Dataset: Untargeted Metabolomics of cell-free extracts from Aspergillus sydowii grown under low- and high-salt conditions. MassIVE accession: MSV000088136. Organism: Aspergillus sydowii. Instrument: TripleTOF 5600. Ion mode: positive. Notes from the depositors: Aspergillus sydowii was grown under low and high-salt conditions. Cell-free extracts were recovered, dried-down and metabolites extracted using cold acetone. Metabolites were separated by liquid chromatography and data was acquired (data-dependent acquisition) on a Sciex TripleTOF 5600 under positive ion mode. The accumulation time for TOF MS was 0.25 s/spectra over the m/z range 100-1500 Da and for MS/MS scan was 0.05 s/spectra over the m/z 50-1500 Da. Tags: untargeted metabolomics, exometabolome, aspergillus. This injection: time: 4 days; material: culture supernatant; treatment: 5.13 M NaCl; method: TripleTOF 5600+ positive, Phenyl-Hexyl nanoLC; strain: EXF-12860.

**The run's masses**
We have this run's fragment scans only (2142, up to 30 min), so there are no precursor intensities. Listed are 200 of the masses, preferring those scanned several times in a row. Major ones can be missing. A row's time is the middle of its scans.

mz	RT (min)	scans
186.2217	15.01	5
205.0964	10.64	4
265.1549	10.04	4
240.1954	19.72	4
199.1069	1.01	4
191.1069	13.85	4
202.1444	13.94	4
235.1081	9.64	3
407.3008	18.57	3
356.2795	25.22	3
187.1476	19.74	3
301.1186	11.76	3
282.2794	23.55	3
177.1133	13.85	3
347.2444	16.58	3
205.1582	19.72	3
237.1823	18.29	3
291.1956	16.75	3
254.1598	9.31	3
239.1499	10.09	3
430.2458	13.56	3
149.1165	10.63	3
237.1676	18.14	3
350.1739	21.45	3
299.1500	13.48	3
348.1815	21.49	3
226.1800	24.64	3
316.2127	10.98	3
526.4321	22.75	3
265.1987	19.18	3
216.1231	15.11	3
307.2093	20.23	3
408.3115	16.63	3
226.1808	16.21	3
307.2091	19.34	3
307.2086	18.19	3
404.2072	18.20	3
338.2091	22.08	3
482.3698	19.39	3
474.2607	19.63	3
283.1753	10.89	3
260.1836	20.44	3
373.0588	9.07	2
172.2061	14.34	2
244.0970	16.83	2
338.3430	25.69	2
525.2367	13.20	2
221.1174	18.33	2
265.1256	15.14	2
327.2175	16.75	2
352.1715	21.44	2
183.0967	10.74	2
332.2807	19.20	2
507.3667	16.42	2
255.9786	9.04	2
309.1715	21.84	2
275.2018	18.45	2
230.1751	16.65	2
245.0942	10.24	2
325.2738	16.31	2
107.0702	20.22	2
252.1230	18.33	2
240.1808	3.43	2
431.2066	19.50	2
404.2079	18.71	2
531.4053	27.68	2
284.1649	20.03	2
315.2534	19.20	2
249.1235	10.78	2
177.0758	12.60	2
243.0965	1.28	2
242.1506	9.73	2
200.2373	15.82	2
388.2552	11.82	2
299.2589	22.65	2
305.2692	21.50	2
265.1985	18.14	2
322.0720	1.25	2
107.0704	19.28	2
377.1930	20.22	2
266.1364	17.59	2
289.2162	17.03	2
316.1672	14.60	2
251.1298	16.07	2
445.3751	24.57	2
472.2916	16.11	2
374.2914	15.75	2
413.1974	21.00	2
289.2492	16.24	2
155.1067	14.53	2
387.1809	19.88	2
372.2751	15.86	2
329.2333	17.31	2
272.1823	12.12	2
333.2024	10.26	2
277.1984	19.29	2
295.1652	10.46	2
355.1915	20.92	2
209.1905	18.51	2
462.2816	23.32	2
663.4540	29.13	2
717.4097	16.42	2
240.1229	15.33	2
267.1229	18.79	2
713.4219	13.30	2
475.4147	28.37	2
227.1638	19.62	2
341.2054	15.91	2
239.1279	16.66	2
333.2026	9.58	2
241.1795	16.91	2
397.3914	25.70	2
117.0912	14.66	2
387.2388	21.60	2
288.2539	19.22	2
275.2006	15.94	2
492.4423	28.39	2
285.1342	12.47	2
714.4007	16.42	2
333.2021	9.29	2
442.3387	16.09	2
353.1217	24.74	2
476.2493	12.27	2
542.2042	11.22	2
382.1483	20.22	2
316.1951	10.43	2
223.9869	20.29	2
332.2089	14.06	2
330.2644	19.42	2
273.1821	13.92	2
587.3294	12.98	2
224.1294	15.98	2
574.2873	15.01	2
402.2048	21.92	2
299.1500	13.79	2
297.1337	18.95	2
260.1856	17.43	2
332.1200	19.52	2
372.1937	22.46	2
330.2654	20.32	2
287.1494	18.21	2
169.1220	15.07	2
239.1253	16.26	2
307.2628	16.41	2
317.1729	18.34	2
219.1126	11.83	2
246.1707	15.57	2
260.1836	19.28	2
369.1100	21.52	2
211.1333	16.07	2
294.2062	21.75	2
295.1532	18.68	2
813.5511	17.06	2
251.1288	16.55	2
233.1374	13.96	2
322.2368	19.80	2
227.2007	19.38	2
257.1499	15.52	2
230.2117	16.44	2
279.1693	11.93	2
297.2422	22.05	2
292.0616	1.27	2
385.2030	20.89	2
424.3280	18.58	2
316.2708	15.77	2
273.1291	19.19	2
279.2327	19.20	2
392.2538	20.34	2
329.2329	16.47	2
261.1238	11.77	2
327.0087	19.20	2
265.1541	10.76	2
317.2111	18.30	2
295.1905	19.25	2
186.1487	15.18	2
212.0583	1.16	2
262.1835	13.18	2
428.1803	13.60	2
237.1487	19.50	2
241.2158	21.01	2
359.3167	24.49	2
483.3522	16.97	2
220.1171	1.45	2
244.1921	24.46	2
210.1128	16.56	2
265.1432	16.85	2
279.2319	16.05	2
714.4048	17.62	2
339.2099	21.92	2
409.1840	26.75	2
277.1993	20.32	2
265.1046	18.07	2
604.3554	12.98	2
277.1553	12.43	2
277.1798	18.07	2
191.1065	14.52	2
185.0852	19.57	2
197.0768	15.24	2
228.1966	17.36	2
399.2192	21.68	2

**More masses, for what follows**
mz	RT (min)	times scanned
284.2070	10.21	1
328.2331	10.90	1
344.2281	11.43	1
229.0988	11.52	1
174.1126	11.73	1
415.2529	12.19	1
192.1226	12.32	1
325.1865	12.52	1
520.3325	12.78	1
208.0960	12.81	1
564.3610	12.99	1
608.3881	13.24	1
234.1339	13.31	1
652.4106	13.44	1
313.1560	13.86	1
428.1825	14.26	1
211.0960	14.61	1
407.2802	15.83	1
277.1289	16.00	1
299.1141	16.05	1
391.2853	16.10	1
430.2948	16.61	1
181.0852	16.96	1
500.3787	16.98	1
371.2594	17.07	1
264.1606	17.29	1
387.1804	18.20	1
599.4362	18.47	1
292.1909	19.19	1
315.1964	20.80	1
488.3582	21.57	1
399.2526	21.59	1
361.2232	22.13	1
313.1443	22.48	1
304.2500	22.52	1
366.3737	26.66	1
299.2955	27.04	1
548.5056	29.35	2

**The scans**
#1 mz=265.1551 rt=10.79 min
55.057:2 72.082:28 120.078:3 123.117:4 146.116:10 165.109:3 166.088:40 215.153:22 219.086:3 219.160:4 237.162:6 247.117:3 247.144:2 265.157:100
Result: [M+H]+ of C14H20N2O3; a weak lead is Valylphenylalanine, CC(C)C(N)C(=O)NC(Cc1ccccc1)C(=O)O or something close to it. Class: Carboxylic acids and derivatives.
Peak assignments:
  265.157: C14H21N2O3+ precursor
  247.144: C14H19N2O2+ (H2O lost)
  237.162: C13H21N2O2+ (CO lost)
  166.088: C9H12NO2+ (C5H9NO lost)
  123.117: C9H15+
  72.082: C4H10N+

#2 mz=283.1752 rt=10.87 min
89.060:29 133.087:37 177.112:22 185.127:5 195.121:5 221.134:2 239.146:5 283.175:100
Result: [M+H]+, C12H26O7, OCCOCCOCCOCCOCCOCCO, Hexaethylene glycol [level 2]. Compound class: Organic oxygen compounds / Organooxygen compounds.
Peak assignments:
  283.175: C12H27O7+ precursor
  177.112: C8H17O4+
  133.087: C6H13O3+
  89.060: C4H9O2+

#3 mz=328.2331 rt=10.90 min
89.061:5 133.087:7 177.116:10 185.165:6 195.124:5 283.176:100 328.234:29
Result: [M+NH4]+ of C14H30O7; best candidate, uncertain: CCOCCOCCOCCOCCOCCOCCO. Class: Organooxygen compounds.
Peak assignments:
  328.234: C14H34NO7+ precursor
  283.176: C12H27O7+ (C2H7N lost)
  195.124: C8H19O5+
  177.116: C11H15NO+•
  133.087: C6H13O3+
  89.061: C4H9O2+
Possible structures for C14H30O7 [M+NH4]+ (probability):
  CCOCCOCCOCCOCCOCCOCCO: 0.58
  none of these: 0.42

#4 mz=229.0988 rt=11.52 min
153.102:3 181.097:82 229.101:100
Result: [M+H]+ of C10H16N2O2S; a weak lead is cyclo(methionylpropyl), CSCCC1NC(=O)C2CCCN2C1=O or something close to it.
Peak assignments:
  229.101: C10H17N2O2S+ precursor
  181.097: C9H13N2O2+ (CH4S lost)
  153.102: C8H13N2O+ (C2H4OS lost)

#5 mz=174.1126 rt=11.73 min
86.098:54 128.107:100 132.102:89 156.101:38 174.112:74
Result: [M+H]+ of C8H15NO3; a weak lead is N-acetyl-l-leucine, CC(=O)NC(CC(C)C)C(=O)O or something close to it. Class: Carboxylic acids and derivatives.
Peak assignments:
  174.112: C8H16NO3+ precursor
  156.101: C8H14NO2+ (H2O lost)
  132.102: C6H14NO2+ (C2H2O lost)
  128.107: C7H14NO+ (CH2O2 lost)

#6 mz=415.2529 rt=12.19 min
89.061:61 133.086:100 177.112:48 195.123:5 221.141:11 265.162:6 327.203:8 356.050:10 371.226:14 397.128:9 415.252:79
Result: [M+H]+ of Nonaethylene glycol (C18H38O10); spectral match. OCCOCCOCCOCCOCCOCCOCCOCCOCCO. (Organooxygen compounds).
Peak assignments:
  415.252: C18H39O10+ precursor
  327.203: C14H31O8+ (C4H8O2 lost)
  195.123: C8H19O5+
  177.112: C8H17O4+
  133.086: C6H13O3+
  89.061: C4H9O2+

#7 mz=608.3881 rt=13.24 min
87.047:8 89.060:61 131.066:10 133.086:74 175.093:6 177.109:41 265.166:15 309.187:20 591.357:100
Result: Likely HO-PEG13-OH, OCCOCCOCCOCCOCCOCCOCCOCCOCCOCCOCCOCCOCCO (C26H54O14, [M+NH4]+). Class: Organooxygen compounds.
Peak assignments:
  591.357: C26H55O14+ (NH3 lost)
  309.187: C21H25O2+
  265.166: C12H25O6+
  133.086: C6H13O3+
  89.060: C4H9O2+
Possible structures for C26H54O14 [M+NH4]+ (probability):
  HO-PEG13-OH, OCCOCCOCCOCCOCCOCCOCCOCCOCCOCCOCCOCCOCCO: 0.84
  none of these: 0.16

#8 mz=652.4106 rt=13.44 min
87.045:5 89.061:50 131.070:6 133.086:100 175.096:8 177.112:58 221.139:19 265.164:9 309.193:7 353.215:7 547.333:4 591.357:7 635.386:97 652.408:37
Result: [M+NH4]+ of C28H58O15. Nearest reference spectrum HO-PEG14-OH, OCCOCCOCCOCCOCCOCCOCCOCCOCCOCCOCCOCCOCCOCCO; the fit is partial, so an isomer is as likely.
Peak assignments:
  652.408: C28H62NO15+ precursor
  635.386: C28H59O15+ (NH3 lost)
  309.193: C14H29O7+
  221.139: C10H21O5+
  177.112: C8H17O4+
  175.096: C8H15O4+
  133.086: C6H13O3+
  131.070: C6H11O3+
  89.061: C4H9O2+
  87.045: C4H7O2+

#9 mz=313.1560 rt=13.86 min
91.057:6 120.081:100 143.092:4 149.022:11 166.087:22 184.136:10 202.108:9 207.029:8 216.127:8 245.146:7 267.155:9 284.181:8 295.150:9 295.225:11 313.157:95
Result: [M+H]+ of C18H20N2O3; a weak lead is Phe-Phe, NC(Cc1ccccc1)C(=O)NC(Cc1ccccc1)C(=O)O or something close to it. Class: Carboxylic acids and derivatives.
Peak assignments:
  313.157: C18H21N2O3+ precursor
  166.087: C9H12NO2+
  120.081: C8H10N+

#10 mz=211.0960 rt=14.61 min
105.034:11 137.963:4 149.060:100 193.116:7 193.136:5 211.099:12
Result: Likely 2-(2-Hydroxyethoxy)ethyl benzoate, O=C(OCCOCCO)c1ccccc1 (C11H14O4, [M+H]+).
Peak assignments:
  211.099: C11H15O4+ precursor
  149.060: C9H9O2+ (C2H6O2 lost)
  105.034: C7H5O+ benzoyl
Possible structures for C11H14O4 [M+H]+ (probability):
  2-(2-Hydroxyethoxy)ethyl benzoate, O=C(OCCOCCO)c1ccccc1: 0.70
  none of these: 0.30

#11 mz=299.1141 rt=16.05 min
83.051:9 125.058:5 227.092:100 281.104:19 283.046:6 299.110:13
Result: [M+H]+ of C14H18O7; best candidate, uncertain: pentaerythritol triacetate, C=CC(=O)OCC(CO)(COC(=O)C=C)COC(=O)C=C.
Peak assignments:
  281.104: C14H17O6+ (H2O lost)
  227.092: C11H15O5+ (C3H4O2 lost)
  83.051: C5H7O+
Possible structures for C14H18O7 [M+H]+ (probability):
  pentaerythritol triacetate, C=CC(=O)OCC(CO)(COC(=O)C=C)COC(=O)C=C: 0.54
  C=CC(=O)OCC(CCO)(COC(=O)C=C)OC(=O)C=C: 0.07
  C=CC(=O)OCC(CO)C(COC(=O)C=C)OC(=O)C=C: 0.07
  [5-hydroxy-2,3-di(prop-2-enoyloxy)pentyl] prop-2-enoate, C=CC(=O)OCC(OC(=O)C=C)C(CCO)OC(=O)C=C: 0.05
  none of these: 0.27

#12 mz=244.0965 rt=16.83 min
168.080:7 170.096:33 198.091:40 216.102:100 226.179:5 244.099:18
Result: [M+H]+ of C14H13NO3; best candidate, uncertain: 2-(2-formylpyrrol-1-yl)-3-phenylpropanoic acid, O=Cc1cccn1C(Cc1ccccc1)C(=O)O.
Peak assignments:
  244.099: C14H14NO3+ precursor
  216.102: C13H14NO2+ (CO lost)
  198.091: C13H12NO+ (CH2O2 lost)
  170.096: C12H12N+ (C2H2O3 lost)
  168.080: C12H10N+ (C2H4O3 lost)
Possible structures for C14H13NO3 [M+H]+ (probability):
  2-(2-formylpyrrol-1-yl)-3-phenylpropanoic acid, O=Cc1cccn1C(Cc1ccccc1)C(=O)O: 0.67
  O=C(O)C1=CCC2C(Cc3ccccc3)C(=O)N12: 0.04
  none of these: 0.29

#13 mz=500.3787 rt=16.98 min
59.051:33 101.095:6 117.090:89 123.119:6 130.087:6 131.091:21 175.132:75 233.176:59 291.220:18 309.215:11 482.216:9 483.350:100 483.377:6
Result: [M+NH4]+ of C24H50O9; a weak lead is PPG (8), CC(O)COC(C)COC(C)COC(C)COC(C)COC(C)COC(C)COC(C)CO or something close to it. Class: Organooxygen compounds.
Peak assignments:
  483.350: C24H51O9+ (NH3 lost)
  233.176: C12H25O4+
  117.090: C6H13O2+
Possible structures for C24H50O9 [M+NH4]+ (probability):
  PPG (8), CC(O)COC(C)COC(C)COC(C)COC(C)COC(C)COC(C)COC(C)CO: 0.19
  CC(O)COC(C)COC(C)COC(C)COCC(C)OCC(C)OCC(C)OCC(C)O: 0.07
  OCCCOCCCOCCCOCCCOCCCOCCCOCCCOCCCO: 0.06
  none of these: 0.68

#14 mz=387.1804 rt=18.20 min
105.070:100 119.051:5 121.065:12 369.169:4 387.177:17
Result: [M+H]+ of C22H26O6; a weak lead is Cc1ccc(C2OC3COC(c4ccc(C)cc4)OC3C(C(O)CO)O2)cc1 or something close to it.
Peak assignments:
  387.177: C22H27O6+ precursor
  369.169: C22H25O5+ (H2O lost)
  121.065: C8H9O+
  105.070: C8H9+
Possible structures for C22H26O6 [M+H]+ (probability):
  Cc1ccc(C2OC3COC(c4ccc(C)cc4)OC3C(C(O)CO)O2)cc1: 0.37
  Cc1ccc(COC2OC3COC(c4ccc(C)cc4)OC3C(O)C2O)cc1: 0.05
  none of these: 0.58

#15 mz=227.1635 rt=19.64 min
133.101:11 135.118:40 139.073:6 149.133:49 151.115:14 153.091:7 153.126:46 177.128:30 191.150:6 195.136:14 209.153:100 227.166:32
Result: [M+H]+ of C13H22O3; best candidate, uncertain: Methyl dihydrojasmonate, CCCCCC1C(=O)CCC1CC(=O)OC.
Peak assignments:
  227.166: C13H23O3+ precursor
  209.153: C13H21O2+ (H2O lost)
  177.128: C12H17O+
  153.091: C9H13O2+ (C4H10O lost)
  149.133: C11H17+ (C2H6O3 lost)
  135.118: C10H15+ (C3H8O3 lost)
  133.101: C10H13+
Possible structures for C13H22O3 [M+H]+ (probability):
  Methyl dihydrojasmonate, CCCCCC1C(=O)CCC1CC(=O)OC: 0.67
  CCCCC1OC2CC(CC(=O)OC)C1C2: 0.05
  none of these: 0.28

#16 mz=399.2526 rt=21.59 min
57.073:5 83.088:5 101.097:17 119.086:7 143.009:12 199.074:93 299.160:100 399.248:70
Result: Level 2: Tri(butoxyethyl)phosphate | C18H39O7P | [M+H]+ | O(CCOCCCC)P(=O)(OCCOCCCC)OCCOCCCC. Class: Organic phosphoric acids and derivatives.
Peak assignments:
  399.248: C18H40O7P+ precursor
  101.097: C6H13O+

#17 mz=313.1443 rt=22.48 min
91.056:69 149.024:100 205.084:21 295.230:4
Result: Likely Benzyl butyl phthalate, CCCCOC(=O)c1ccccc1C(=O)OCc1ccccc1 or a close isomer (C19H20O4, [M+H]+). A better scan would help confirm this.
Peak assignments:
  149.024: C8H5O3+

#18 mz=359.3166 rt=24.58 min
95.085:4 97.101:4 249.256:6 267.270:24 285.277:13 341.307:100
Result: Likely the lipid MG 18:0 (C21H42O4, [M+H]+).
Peak assignments:
  341.307: C21H41O3+ (H2O lost)
  267.270: C18H35O+ (C3H8O3 lost)
  249.256: C18H33+
  97.101: C7H13+
  95.085: C7H11+

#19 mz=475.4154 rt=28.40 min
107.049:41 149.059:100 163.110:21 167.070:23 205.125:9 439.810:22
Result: [M+H]+ of C31H54O3; a weak lead is octadecyl 3-(3-tert-butyl-4-hydroxyphenyl)propanoate, CCCCCCCCCCCCCCCCCCOC(=O)CCc1ccc(O)c(C(C)(C)C)c1 or something close to it. Class: Fatty Acyls.
Peak assignments:
  167.070: C9H11O3+
  149.059: C9H9O2+
  107.049: C7H7O+
Possible structures for C31H54O3 [M+H]+ (probability):
  octadecyl 3-(3-tert-butyl-4-hydroxyphenyl)propanoate, CCCCCCCCCCCCCCCCCCOC(=O)CCc1ccc(O)c(C(C)(C)C)c1: 0.43
  tetradecyl 3-(3,5-ditert-butyl-4-hydroxyphenyl)propanoate, CCCCCCCCCCCCCCOC(=O)CCc1cc(C(C)(C)C)c(O)c(C(C)(C)C)c1: 0.04
  none of these: 0.53

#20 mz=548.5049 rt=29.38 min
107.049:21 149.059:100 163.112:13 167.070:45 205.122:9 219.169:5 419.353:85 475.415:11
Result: Likely Irganox 1076, CCCCCCCCCCCCCCCCCCOC(=O)CCc1cc(C(C)(C)C)c(O)c(C(C)(C)C)c1 or a close isomer (C35H62O3, [M+NH4]+). Class: Fatty Acyls.
Peak assignments:
  475.415: C31H55O3+ (C4H11N lost)
  419.353: C27H47O3+
  205.122: C13H17O2+
  167.070: C9H11O3+
  163.112: C11H15O+
  149.059: C9H9O2+
  107.049: C7H7O+

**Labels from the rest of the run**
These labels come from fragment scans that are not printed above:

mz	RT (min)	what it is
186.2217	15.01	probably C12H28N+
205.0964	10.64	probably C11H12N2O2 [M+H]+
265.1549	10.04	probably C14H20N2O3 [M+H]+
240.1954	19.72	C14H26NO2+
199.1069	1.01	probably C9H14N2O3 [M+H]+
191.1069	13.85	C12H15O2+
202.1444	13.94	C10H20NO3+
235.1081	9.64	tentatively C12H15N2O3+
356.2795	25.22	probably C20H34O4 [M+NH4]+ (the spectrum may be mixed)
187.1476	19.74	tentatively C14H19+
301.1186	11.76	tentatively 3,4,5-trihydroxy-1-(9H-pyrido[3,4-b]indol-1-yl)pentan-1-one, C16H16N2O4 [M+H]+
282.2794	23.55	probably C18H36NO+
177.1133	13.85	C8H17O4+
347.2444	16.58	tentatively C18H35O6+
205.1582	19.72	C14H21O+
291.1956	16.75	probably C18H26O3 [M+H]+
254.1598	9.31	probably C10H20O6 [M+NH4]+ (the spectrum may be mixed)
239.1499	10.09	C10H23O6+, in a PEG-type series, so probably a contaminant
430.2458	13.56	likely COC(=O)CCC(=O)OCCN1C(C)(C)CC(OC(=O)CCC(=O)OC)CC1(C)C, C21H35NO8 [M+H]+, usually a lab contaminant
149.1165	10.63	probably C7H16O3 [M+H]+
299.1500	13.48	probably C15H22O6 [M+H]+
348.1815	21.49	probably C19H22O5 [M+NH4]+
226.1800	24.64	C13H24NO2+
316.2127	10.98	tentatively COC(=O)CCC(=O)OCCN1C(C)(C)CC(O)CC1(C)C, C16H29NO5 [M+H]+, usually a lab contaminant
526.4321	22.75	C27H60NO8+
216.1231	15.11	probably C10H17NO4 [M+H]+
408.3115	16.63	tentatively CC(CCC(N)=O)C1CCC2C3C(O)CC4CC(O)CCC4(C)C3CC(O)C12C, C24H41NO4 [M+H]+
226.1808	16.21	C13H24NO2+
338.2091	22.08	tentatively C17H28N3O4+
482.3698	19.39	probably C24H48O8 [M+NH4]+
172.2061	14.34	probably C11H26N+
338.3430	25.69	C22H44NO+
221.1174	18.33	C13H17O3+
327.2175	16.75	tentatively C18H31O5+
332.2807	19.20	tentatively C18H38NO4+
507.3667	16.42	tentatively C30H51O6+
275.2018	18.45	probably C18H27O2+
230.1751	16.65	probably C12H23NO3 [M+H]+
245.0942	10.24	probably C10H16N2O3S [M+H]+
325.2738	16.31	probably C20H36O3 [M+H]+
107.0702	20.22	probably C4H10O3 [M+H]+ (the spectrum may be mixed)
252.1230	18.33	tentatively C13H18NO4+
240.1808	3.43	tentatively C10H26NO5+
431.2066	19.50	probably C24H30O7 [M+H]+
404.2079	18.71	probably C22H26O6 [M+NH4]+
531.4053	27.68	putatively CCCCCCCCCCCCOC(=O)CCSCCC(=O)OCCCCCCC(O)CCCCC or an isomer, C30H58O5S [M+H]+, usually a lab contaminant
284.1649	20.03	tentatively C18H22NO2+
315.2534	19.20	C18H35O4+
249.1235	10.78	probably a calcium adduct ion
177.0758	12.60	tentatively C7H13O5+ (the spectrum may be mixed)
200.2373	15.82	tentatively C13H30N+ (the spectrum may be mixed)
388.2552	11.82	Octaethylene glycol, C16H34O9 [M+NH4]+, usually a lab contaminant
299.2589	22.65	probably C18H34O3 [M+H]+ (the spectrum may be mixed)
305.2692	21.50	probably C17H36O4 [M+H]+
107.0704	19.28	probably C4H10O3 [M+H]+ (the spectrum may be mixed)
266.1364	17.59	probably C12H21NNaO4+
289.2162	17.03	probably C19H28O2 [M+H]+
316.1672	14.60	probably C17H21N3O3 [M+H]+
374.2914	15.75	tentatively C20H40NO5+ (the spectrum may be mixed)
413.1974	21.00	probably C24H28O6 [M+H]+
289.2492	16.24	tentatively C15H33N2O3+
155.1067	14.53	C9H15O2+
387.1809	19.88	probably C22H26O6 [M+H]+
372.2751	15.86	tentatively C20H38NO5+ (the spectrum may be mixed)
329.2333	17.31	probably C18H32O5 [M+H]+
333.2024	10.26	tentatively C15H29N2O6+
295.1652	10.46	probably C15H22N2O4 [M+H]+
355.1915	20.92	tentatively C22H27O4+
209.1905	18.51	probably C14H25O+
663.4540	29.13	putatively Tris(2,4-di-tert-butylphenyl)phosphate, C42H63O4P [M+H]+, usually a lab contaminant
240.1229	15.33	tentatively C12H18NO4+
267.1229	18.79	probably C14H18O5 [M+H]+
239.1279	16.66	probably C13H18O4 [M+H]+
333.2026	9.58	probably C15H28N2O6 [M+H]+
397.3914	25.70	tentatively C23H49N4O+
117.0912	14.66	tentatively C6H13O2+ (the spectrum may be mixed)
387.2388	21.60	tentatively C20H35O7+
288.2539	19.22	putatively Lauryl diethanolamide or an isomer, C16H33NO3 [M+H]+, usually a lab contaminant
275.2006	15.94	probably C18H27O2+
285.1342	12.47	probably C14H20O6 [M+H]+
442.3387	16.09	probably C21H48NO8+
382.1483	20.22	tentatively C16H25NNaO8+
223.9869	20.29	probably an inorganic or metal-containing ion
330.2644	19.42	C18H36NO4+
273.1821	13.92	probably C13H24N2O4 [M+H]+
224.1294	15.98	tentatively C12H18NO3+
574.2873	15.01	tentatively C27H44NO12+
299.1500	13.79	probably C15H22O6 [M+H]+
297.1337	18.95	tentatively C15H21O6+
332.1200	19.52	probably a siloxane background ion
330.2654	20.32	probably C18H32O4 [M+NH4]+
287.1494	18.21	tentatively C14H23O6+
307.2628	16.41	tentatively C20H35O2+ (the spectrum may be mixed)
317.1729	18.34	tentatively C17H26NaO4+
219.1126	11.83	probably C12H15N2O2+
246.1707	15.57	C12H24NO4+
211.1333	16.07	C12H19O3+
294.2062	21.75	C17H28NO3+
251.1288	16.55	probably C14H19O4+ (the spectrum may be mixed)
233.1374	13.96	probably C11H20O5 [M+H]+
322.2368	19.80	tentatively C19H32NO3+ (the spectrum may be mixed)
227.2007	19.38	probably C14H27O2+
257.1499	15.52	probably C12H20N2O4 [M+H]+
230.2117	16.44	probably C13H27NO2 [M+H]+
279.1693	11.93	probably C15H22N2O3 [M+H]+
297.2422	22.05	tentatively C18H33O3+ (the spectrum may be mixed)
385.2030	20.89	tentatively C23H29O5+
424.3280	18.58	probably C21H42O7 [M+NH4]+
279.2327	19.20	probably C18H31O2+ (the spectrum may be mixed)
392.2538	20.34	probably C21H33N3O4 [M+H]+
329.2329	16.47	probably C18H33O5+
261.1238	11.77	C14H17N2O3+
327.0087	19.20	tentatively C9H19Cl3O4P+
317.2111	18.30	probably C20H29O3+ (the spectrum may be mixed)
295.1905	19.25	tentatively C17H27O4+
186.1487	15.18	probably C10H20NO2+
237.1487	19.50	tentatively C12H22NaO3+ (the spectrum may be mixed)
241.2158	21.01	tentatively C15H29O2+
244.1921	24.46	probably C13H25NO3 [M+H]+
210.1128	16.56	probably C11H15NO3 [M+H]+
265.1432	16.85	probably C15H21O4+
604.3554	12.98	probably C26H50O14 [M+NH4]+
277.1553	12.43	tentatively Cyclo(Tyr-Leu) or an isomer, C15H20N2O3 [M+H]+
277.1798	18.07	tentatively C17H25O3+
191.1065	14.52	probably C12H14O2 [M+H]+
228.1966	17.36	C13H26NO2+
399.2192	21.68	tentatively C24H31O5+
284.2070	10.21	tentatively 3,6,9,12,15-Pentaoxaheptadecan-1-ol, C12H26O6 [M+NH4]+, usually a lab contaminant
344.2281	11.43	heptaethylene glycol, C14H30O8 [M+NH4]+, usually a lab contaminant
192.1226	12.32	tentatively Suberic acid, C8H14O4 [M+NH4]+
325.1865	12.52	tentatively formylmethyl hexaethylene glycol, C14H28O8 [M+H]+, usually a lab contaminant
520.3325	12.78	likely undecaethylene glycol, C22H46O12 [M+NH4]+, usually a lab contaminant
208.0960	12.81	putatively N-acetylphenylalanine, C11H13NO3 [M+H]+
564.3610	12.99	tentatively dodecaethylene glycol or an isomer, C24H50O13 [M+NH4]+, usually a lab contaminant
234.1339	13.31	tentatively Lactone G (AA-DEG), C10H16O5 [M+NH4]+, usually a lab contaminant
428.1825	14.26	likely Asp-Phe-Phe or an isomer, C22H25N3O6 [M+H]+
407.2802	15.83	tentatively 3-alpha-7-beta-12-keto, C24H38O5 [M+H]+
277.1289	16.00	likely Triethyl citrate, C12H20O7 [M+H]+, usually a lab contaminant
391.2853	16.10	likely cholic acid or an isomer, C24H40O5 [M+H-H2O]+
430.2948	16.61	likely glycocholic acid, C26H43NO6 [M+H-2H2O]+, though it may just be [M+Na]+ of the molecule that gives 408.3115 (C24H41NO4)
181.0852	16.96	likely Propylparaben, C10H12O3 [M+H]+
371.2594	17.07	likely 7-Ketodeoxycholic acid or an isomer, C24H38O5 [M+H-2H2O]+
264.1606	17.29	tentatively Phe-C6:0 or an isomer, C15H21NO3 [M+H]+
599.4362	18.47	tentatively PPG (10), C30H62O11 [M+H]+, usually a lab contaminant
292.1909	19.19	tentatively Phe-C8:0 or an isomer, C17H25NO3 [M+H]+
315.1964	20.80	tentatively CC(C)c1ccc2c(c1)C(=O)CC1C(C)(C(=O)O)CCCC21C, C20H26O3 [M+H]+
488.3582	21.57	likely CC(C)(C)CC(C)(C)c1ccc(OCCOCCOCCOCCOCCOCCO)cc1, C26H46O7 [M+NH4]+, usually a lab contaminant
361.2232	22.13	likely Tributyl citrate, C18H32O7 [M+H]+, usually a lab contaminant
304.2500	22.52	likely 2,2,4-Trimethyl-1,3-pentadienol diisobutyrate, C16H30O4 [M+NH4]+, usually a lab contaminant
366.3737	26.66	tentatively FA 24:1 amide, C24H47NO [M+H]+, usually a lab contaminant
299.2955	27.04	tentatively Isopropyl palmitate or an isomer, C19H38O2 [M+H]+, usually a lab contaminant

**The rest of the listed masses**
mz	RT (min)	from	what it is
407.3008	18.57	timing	probably [M+H]+ of the molecule that gives 424.3280 (C21H42O7)
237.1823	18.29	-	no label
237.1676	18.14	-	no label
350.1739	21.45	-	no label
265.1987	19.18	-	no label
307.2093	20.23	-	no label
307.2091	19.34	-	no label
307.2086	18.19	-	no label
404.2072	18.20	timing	probably [M+NH4]+ of the molecule that gives 387.1804 (C22H26O6)
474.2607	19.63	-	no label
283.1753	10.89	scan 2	putatively Hexaethylene glycol, C12H26O7 [M+H]+, usually a lab contaminant
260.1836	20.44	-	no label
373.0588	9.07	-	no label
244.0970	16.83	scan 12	tentatively 2-(2-formylpyrrol-1-yl)-3-phenylpropanoic acid, C14H13NO3 [M+H]+
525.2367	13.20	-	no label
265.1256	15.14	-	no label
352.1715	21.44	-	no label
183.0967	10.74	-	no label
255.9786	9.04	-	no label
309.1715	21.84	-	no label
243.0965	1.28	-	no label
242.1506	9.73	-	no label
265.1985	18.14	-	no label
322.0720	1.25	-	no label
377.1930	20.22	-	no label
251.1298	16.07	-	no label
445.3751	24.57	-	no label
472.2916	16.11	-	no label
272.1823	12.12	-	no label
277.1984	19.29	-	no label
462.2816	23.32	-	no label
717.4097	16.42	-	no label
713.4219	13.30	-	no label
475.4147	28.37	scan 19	tentatively octadecyl 3-(3-tert-butyl-4-hydroxyphenyl)propanoate or an isomer, C31H54O3 [M+H]+, usually a lab contaminant
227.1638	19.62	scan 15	tentatively Methyl dihydrojasmonate, C13H22O3 [M+H]+
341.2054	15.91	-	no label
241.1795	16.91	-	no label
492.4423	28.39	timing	probably [M+NH4]+ of the molecule that gives 475.4147 (C31H54O3), usually a lab contaminant
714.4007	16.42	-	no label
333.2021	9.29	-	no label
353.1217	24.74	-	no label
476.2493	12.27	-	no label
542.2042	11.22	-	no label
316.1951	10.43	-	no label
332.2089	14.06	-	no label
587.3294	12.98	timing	probably [M+H]+ of the molecule that gives 604.3554 (C26H50O14)
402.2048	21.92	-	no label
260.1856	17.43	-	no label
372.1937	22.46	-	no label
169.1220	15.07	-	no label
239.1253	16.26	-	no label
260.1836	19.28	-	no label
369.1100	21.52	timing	probably [M+K]+ of the molecule that gives 348.1815 (C19H22O5)
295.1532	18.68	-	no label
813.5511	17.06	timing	probably [2M+H]+ of the molecule that gives 371.2594 (likely 7-Ketodeoxycholic acid or an isomer)
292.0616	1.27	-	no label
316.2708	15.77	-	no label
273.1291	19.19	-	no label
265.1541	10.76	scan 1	tentatively Valylphenylalanine or an isomer, C14H20N2O3 [M+H]+
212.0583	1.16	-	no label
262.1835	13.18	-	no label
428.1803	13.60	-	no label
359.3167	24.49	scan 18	likely MG 18:0, C21H42O4 [M+H]+
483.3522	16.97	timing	probably [M+H]+ of the molecule that gives 500.3787 (tentatively PPG (8) or an isomer), usually a lab contaminant
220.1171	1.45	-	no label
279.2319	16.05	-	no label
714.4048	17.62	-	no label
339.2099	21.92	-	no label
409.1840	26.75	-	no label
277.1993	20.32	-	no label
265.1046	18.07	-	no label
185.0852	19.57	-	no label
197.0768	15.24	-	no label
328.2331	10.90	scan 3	tentatively CCOCCOCCOCCOCCOCCOCCO, C14H30O7 [M+NH4]+, usually a lab contaminant
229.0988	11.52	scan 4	tentatively cyclo(methionylpropyl) or an isomer, C10H16N2O2S [M+H]+
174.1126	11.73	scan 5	tentatively N-acetyl-l-leucine or an isomer, C8H15NO3 [M+H]+
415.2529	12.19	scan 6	putatively Nonaethylene glycol, C18H38O10 [M+H]+, usually a lab contaminant
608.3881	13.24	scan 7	likely HO-PEG13-OH, C26H54O14 [M+NH4]+, usually a lab contaminant
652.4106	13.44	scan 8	tentatively HO-PEG14-OH or an isomer, C28H58O15 [M+NH4]+, usually a lab contaminant
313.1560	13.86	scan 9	tentatively Phe-Phe or an isomer, C18H20N2O3 [M+H]+
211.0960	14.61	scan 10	likely 2-(2-Hydroxyethoxy)ethyl benzoate, C11H14O4 [M+H]+, usually a lab contaminant
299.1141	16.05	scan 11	tentatively pentaerythritol triacetate, C14H18O7 [M+H]+, usually a lab contaminant
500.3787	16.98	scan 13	tentatively PPG (8) or an isomer, C24H50O9 [M+NH4]+, usually a lab contaminant
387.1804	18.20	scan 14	tentatively Cc1ccc(C2OC3COC(c4ccc(C)cc4)OC3C(C(O)CO)O2)cc1 or an isomer, C22H26O6 [M+H]+
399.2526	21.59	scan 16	putatively Tri(butoxyethyl)phosphate, C18H39O7P [M+H]+, usually a lab contaminant
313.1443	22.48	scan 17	likely Benzyl butyl phthalate or an isomer, C19H20O4 [M+H]+, usually a lab contaminant
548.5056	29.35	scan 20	likely Irganox 1076 or an isomer, C35H62O3 [M+NH4]+, usually a lab contaminant

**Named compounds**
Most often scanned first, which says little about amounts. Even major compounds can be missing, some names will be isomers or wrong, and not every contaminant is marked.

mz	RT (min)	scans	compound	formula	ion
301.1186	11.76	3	tentatively 3,4,5-trihydroxy-1-(9H-pyrido[3,4-b]indol-1-yl)pentan-1-one	C16H16N2O4	[M+H]+
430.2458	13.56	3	likely COC(=O)CCC(=O)OCCN1C(C)(C)CC(OC(=O)CCC(=O)OC)CC1(C)C, usually a lab contaminant	C21H35NO8	[M+H]+
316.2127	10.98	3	tentatively COC(=O)CCC(=O)OCCN1C(C)(C)CC(O)CC1(C)C, usually a lab contaminant	C16H29NO5	[M+H]+
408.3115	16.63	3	tentatively CC(CCC(N)=O)C1CCC2C3C(O)CC4CC(O)CCC4(C)C3CC(O)C12C	C24H41NO4	[M+H]+
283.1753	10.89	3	putatively Hexaethylene glycol, usually a lab contaminant	C12H26O7	[M+H]+
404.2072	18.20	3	tentatively Cc1ccc(C2OC3COC(c4ccc(C)cc4)OC3C(C(O)CO)O2)cc1 or an isomer	C22H26O6	probably [M+NH4]+
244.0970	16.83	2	tentatively 2-(2-formylpyrrol-1-yl)-3-phenylpropanoic acid	C14H13NO3	[M+H]+
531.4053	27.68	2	putatively CCCCCCCCCCCCOC(=O)CCSCCC(=O)OCCCCCCC(O)CCCCC or an isomer, usually a lab contaminant	C30H58O5S	[M+H]+
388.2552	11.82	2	Octaethylene glycol, usually a lab contaminant	C16H34O9	[M+NH4]+
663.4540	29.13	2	putatively Tris(2,4-di-tert-butylphenyl)phosphate, usually a lab contaminant	C42H63O4P	[M+H]+
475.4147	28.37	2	tentatively octadecyl 3-(3-tert-butyl-4-hydroxyphenyl)propanoate or an isomer, usually a lab contaminant	C31H54O3	[M+H]+
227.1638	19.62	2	tentatively Methyl dihydrojasmonate	C13H22O3	[M+H]+
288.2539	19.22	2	putatively Lauryl diethanolamide or an isomer, usually a lab contaminant	C16H33NO3	[M+H]+
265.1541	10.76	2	tentatively Valylphenylalanine or an isomer	C14H20N2O3	[M+H]+
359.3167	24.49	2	likely MG 18:0	C21H42O4	[M+H]+
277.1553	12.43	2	tentatively Cyclo(Tyr-Leu) or an isomer	C15H20N2O3	[M+H]+
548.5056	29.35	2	likely Irganox 1076 or an isomer, usually a lab contaminant	C35H62O3	[M+NH4]+
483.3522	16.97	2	tentatively PPG (8) or an isomer, usually a lab contaminant	C24H50O9	probably [M+H]+
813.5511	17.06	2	likely 7-Ketodeoxycholic acid or an isomer	C24H38O5	probably [2M+H]+
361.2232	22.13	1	likely Tributyl citrate, usually a lab contaminant	C18H32O7	[M+H]+
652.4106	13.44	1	tentatively HO-PEG14-OH or an isomer, usually a lab contaminant	C28H58O15	[M+NH4]+
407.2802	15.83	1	tentatively 3-alpha-7-beta-12-keto	C24H38O5	[M+H]+
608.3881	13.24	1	likely HO-PEG13-OH, usually a lab contaminant	C26H54O14	[M+NH4]+
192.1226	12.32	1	tentatively Suberic acid	C8H14O4	[M+NH4]+
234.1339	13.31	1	tentatively Lactone G (AA-DEG), usually a lab contaminant	C10H16O5	[M+NH4]+
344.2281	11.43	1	heptaethylene glycol, usually a lab contaminant	C14H30O8	[M+NH4]+
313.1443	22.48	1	likely Benzyl butyl phthalate or an isomer, usually a lab contaminant	C19H20O4	[M+H]+
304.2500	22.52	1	likely 2,2,4-Trimethyl-1,3-pentadienol diisobutyrate, usually a lab contaminant	C16H30O4	[M+NH4]+
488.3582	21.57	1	likely CC(C)(C)CC(C)(C)c1ccc(OCCOCCOCCOCCOCCOCCO)cc1, usually a lab contaminant	C26H46O7	[M+NH4]+
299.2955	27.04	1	tentatively Isopropyl palmitate or an isomer, usually a lab contaminant	C19H38O2	[M+H]+
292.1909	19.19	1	tentatively Phe-C8:0 or an isomer	C17H25NO3	[M+H]+
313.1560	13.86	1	tentatively Phe-Phe or an isomer	C18H20N2O3	[M+H]+
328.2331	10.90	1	tentatively CCOCCOCCOCCOCCOCCOCCO, usually a lab contaminant	C14H30O7	[M+NH4]+
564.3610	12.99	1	tentatively dodecaethylene glycol or an isomer, usually a lab contaminant	C24H50O13	[M+NH4]+
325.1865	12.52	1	tentatively formylmethyl hexaethylene glycol, usually a lab contaminant	C14H28O8	[M+H]+
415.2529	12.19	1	putatively Nonaethylene glycol, usually a lab contaminant	C18H38O10	[M+H]+
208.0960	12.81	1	putatively N-acetylphenylalanine	C11H13NO3	[M+H]+
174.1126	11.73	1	tentatively N-acetyl-l-leucine or an isomer	C8H15NO3	[M+H]+
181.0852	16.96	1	likely Propylparaben	C10H12O3	[M+H]+
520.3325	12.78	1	likely undecaethylene glycol, usually a lab contaminant	C22H46O12	[M+NH4]+
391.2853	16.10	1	likely cholic acid or an isomer	C24H40O5	[M+H-H2O]+
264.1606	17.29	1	tentatively Phe-C6:0 or an isomer	C15H21NO3	[M+H]+
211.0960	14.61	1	likely 2-(2-Hydroxyethoxy)ethyl benzoate, usually a lab contaminant	C11H14O4	[M+H]+
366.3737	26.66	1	tentatively FA 24:1 amide, usually a lab contaminant	C24H47NO	[M+H]+
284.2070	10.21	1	tentatively 3,6,9,12,15-Pentaoxaheptadecan-1-ol, usually a lab contaminant	C12H26O6	[M+NH4]+
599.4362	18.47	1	tentatively PPG (10), usually a lab contaminant	C30H62O11	[M+H]+
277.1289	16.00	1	likely Triethyl citrate, usually a lab contaminant	C12H20O7	[M+H]+
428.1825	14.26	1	likely Asp-Phe-Phe or an isomer	C22H25N3O6	[M+H]+
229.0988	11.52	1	tentatively cyclo(methionylpropyl) or an isomer	C10H16N2O2S	[M+H]+
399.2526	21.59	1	putatively Tri(butoxyethyl)phosphate, usually a lab contaminant	C18H39O7P	[M+H]+
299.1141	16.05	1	tentatively pentaerythritol triacetate, usually a lab contaminant	C14H18O7	[M+H]+
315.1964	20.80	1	tentatively CC(C)c1ccc2c(c1)C(=O)CC1C(C)(C(=O)O)CCCC21C	C20H26O3	[M+H]+